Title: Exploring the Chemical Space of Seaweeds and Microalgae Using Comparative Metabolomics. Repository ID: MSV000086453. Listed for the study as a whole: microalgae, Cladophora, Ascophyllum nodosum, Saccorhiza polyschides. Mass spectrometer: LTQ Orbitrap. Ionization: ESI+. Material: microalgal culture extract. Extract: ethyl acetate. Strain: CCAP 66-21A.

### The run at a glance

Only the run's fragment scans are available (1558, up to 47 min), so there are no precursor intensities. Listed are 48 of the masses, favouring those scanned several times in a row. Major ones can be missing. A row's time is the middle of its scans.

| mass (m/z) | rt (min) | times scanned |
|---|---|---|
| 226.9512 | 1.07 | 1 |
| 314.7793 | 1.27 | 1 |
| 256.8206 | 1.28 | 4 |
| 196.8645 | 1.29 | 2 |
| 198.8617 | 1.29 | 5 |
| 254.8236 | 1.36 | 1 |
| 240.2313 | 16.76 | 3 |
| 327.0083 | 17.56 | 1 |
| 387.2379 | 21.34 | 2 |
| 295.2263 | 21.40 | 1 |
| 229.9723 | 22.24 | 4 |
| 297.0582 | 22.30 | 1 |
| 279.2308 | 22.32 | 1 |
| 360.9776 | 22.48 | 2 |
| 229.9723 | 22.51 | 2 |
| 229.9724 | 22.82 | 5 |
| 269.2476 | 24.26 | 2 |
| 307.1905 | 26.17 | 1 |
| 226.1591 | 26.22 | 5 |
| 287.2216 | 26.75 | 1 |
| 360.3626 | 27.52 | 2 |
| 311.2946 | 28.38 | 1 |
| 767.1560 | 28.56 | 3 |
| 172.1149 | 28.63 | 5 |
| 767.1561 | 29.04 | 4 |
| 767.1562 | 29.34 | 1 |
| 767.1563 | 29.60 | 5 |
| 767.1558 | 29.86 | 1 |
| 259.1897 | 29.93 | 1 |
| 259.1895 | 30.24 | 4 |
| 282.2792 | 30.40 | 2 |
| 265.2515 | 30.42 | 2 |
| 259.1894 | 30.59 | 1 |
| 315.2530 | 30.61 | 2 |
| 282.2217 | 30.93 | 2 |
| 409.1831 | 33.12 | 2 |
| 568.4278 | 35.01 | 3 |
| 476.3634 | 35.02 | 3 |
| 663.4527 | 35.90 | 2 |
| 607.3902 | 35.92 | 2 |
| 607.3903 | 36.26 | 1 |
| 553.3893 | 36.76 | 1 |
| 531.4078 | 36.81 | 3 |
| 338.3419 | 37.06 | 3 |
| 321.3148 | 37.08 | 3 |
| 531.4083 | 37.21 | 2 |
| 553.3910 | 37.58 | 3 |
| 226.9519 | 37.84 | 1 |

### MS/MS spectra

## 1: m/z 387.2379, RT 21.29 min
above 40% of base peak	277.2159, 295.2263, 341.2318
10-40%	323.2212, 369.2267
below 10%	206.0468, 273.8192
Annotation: Ion C20H35O7+, likely [M+H]+ of C20H34O7; structure open. Confidence 0.92.
Annotated peaks: 277.2159 = C18H29O2+ (C2H6O5 lost); 295.2263 = C18H31O3+ (C2H4O4 lost); 323.2212 = C19H31O4+ (CH2O2 + H2O lost); 341.2318 = C19H33O5+ (CH2O2 lost); 369.2267 = C20H33O6+ (H2O lost)

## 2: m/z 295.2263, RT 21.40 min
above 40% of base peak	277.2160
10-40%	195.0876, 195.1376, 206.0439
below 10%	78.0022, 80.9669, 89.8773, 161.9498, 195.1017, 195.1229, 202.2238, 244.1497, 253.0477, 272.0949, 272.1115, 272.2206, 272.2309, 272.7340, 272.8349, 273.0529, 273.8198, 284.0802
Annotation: Ion C18H31O3+, likely [M+H]+ of C18H30O3; structure open. A better scan would help confirm this. Confidence 0.90.
Annotated peaks: 195.1376 = C12H19O2+ (C6H12O lost); 277.2160 = C18H29O2+ (H2O lost)

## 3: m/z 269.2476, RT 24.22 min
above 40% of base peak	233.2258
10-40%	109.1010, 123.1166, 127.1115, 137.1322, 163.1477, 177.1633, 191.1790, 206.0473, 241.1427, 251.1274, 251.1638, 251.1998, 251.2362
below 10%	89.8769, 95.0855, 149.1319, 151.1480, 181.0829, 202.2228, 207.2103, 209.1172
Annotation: Ion C17H33O2+, likely [M+H]+ of C17H32O2; structure open. Confidence 0.92.
Ranked candidates for C17H32O2 [M+H]+: 0.07 CC1CC(C(C)(C)C2CCC(O)C(C)C2)CCC1O; 0.06 CC(O)CC1C(C)(O)CCC2C(C)(C)CCCC21C; 0.03 CCC1(O)CCC2C(C)(C)CCCC2(C)C1CCO; 0.84 not listed
Annotated peaks: 95.0855 = C7H11+ (C10H22O2 lost); 109.1010 = C8H13+ (C9H20O2 lost); 123.1166 = C9H15+ (C8H18O2 lost); 127.1115 = C8H15O+ (C9H18O lost); 137.1322 = C10H17+ (C7H16O2 lost); 151.1480 = C11H19+ (C6H14O2 lost); 191.1790 = C14H23+; 207.2103 = C15H27+ (C2H6O2 lost); 233.2258 = C17H29+ (2 H2O lost); 251.2362 = C17H31O+ (H2O lost)

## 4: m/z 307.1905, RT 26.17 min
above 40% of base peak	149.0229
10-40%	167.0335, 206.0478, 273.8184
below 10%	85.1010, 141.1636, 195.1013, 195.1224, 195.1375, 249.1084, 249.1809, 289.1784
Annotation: Ion C18H27O4+, likely [M+H]+ of C18H26O4; structure open. Confidence 0.98.
Annotated peaks: 149.0229 = C8H5O3+ (C10H22O lost); 167.0335 = C8H7O4+ (C10H20 lost); 195.1375 = C12H19O2+ (C6H8O2 lost)

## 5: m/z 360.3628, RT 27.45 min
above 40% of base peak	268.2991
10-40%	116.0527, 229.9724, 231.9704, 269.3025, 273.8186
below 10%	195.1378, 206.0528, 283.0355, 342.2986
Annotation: [M]+ of C25H46N; probably Cetalkonium, CCCCCCCCCCCCCCCC[N+](C)(C)Cc1ccccc1 or a near isomer. Confidence 0.81.
Annotated peaks: 268.2991 = C18H38N+ (C7H8 lost)

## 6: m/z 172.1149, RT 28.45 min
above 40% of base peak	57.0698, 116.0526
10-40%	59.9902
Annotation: Ion C9H18NS+, likely [M+H]+ of C9H17NS; structure open. Confidence 0.79.
Ranked candidates for C9H17NS [M+H]+: 0.13 CC1=NC(CC(C)C)SC1C; 0.87 not listed
Annotated peaks: 57.0698 = C4H9+ (C5H9NS lost); 59.9902 = CH2NS+ (C8H16 lost); 116.0526 = C5H10NS+ (C4H8 lost)

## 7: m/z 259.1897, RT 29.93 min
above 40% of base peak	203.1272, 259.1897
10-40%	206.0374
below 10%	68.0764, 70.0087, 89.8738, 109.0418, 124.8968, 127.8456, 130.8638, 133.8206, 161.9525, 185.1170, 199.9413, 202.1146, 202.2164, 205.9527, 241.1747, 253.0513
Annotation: Ion C14H27O4+, likely [M+H]+ of C14H26O4; structure open. A better scan would help confirm this. Confidence 0.76.
Ranked candidates for C14H26O4 [M+H]+: 0.07 dibutyladipate, CCCCOC(=O)CCCCC(=O)OCCCC; 0.03 Diisobutyl adipate, CC(C)COC(=O)CCCCC(=O)OCC(C)C; 0.03 10-butoxy-10-oxodecanoic acid, CCCCOC(=O)CCCCCCCCC(=O)O (in silico); 0.87 not listed
Annotated peaks: 185.1170 = C10H17O3+ (C4H10O lost); 203.1272 = C10H19O4+ (C4H8 lost); 259.1897 = C14H27O4+ precursor

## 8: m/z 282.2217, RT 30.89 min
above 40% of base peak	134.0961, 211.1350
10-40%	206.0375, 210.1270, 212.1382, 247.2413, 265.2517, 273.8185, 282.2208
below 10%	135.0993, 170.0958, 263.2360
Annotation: Ion C20H28N+, likely [M+H]+ of C20H27N; structure open. Confidence 0.93. Likely class: Benzene and substituted derivatives. A better scan would help confirm this.
Ranked candidates for C20H27N [M+H]+: 0.26 DBDPA, CC(C)(C)c1ccc(Nc2ccc(C(C)(C)C)cc2)cc1; 0.74 not listed
Annotated peaks: 134.0961 = C9H12N+ (C11H16 lost); 170.0958 = C12H12N+ (C8H16 lost); 210.1270 = C15H16N+ (C5H12 lost); 211.1350 = C15H17N+•; 282.2208 = C20H28N+ precursor

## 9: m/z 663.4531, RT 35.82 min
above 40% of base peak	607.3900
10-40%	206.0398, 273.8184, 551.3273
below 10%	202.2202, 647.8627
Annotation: Likely Tris(2,4-di-tert-butylphenyl)phosphate, CC(C)(C)c1ccc(OP(=O)(Oc2ccc(C(C)(C)C)cc2C(C)(C)C)Oc2ccc(C(C)(C)C)cc2C(C)(C)C)c(C(C)(C)C)c1 (C42H63O4P, [M+H]+). A better scan would help confirm this. Confidence 0.82.
Ranked candidates for C42H63O4P [M+H]+: 0.82 Tris(2,4-di-tert-butylphenyl)phosphate, CC(C)(C)c1ccc(OP(=O)(Oc2ccc(C(C)(C)C)cc2C(C)(C)C)Oc2ccc(C(C)(C)C)cc2C(C)(C)C)c(C(C)(C)C)c1; 0.18 not listed
Annotated peaks: 551.3273 = C34H48O4P+ (C8H16 lost); 607.3900 = C38H56O4P+ (C4H8 lost)

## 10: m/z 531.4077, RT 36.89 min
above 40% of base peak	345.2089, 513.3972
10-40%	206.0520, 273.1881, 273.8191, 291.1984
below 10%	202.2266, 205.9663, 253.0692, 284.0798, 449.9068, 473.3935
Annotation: [M+H]+ of C30H58O5S; a weak lead is CCCCCCCCCCCCOC(=O)CCSCCC(=O)OCCCCCCC(O)CCCCC or something close to it. Confidence 0.57. Likely class: Carboxylic acids and derivatives.
Annotated peaks: 273.1881 = C15H29O2S+; 291.1984 = C15H31O3S+; 345.2089 = C18H33O4S+ (C12H26O lost); 513.3972 = C30H57O4S+ (H2O lost)

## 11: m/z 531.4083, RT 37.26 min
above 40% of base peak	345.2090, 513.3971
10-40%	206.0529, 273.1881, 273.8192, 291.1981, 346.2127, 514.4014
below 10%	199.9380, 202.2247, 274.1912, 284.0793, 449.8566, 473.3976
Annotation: [M+H]+ of C30H58O5S; a weak lead is CCCCCCCCCCCCOC(=O)CCSCCC(=O)OCCCCCCC(O)CCCCC or something close to it. Confidence 0.57. Likely class: Carboxylic acids and derivatives.
Annotated peaks: 273.1881 = C15H29O2S+; 291.1981 = C15H31O3S+; 345.2090 = C18H33O4S+ (C12H26O lost); 513.3971 = C30H57O4S+ (H2O lost)

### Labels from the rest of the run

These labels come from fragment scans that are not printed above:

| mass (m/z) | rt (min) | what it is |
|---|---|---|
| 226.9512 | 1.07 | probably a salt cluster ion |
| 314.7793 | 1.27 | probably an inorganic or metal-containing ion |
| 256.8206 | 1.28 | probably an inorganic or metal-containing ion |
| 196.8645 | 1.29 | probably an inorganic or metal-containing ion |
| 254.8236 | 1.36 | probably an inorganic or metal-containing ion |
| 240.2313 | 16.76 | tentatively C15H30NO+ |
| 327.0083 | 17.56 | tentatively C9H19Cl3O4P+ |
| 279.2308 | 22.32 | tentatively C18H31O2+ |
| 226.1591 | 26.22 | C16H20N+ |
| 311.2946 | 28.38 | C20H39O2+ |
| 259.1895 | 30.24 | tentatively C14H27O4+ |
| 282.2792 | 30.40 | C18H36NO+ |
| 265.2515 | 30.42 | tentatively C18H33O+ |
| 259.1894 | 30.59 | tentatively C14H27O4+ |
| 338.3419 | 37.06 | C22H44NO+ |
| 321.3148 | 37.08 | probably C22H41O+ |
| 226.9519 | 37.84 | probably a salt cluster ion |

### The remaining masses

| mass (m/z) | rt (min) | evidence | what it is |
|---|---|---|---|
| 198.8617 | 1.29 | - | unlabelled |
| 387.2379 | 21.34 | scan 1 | probably C20H34O7 [M+H]+ |
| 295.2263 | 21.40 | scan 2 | probably C18H30O3 [M+H]+ |
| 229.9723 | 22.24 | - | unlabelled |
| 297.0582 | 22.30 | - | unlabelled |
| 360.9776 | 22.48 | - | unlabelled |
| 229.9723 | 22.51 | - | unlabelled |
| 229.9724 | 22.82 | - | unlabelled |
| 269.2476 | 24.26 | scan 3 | probably C17H32O2 [M+H]+ |
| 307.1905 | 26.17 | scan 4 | probably C18H26O4 [M+H]+ |
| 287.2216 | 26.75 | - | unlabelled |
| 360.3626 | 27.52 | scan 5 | likely Cetalkonium or an isomer, C25H46N [M]+, usually a lab contaminant |
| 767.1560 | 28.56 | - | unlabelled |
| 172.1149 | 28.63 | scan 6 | probably C9H17NS [M+H]+ |
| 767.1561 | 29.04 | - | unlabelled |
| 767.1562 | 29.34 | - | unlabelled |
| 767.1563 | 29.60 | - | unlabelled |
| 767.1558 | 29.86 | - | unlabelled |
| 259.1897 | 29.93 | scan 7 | probably C14H26O4 [M+H]+ |
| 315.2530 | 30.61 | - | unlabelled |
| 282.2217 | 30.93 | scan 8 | probably C20H27N [M+H]+ |
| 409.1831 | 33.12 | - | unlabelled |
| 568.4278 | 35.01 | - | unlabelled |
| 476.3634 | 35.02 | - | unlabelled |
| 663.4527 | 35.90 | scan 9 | likely Tris(2,4-di-tert-butylphenyl)phosphate, C42H63O4P [M+H]+, usually a lab contaminant |
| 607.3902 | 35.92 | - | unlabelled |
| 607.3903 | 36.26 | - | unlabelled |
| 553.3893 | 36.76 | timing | probably [M+Na]+ of the molecule that gives 531.4078 (tentatively CCCCCCCCCCCCOC(=O)CCSCCC(=O)OCCCCCCC(O)CCCCC or an isomer), usually a lab contaminant |
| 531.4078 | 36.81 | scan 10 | tentatively CCCCCCCCCCCCOC(=O)CCSCCC(=O)OCCCCCCC(O)CCCCC or an isomer, C30H58O5S [M+H]+, usually a lab contaminant |
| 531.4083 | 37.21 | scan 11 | tentatively CCCCCCCCCCCCOC(=O)CCSCCC(=O)OCCCCCCC(O)CCCCC or an isomer, C30H58O5S [M+H]+, usually a lab contaminant |
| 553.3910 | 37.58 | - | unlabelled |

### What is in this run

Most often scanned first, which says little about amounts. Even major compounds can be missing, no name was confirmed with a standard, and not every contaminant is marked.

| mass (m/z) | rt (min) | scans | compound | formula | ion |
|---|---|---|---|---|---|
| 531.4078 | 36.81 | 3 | tentatively CCCCCCCCCCCCOC(=O)CCSCCC(=O)OCCCCCCC(O)CCCCC or an isomer, usually a lab contaminant | C30H58O5S | [M+H]+ |
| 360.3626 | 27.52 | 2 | likely Cetalkonium or an isomer, usually a lab contaminant | C25H46N | [M]+ |
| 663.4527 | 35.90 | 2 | likely Tris(2,4-di-tert-butylphenyl)phosphate, usually a lab contaminant | C42H63O4P | [M+H]+ |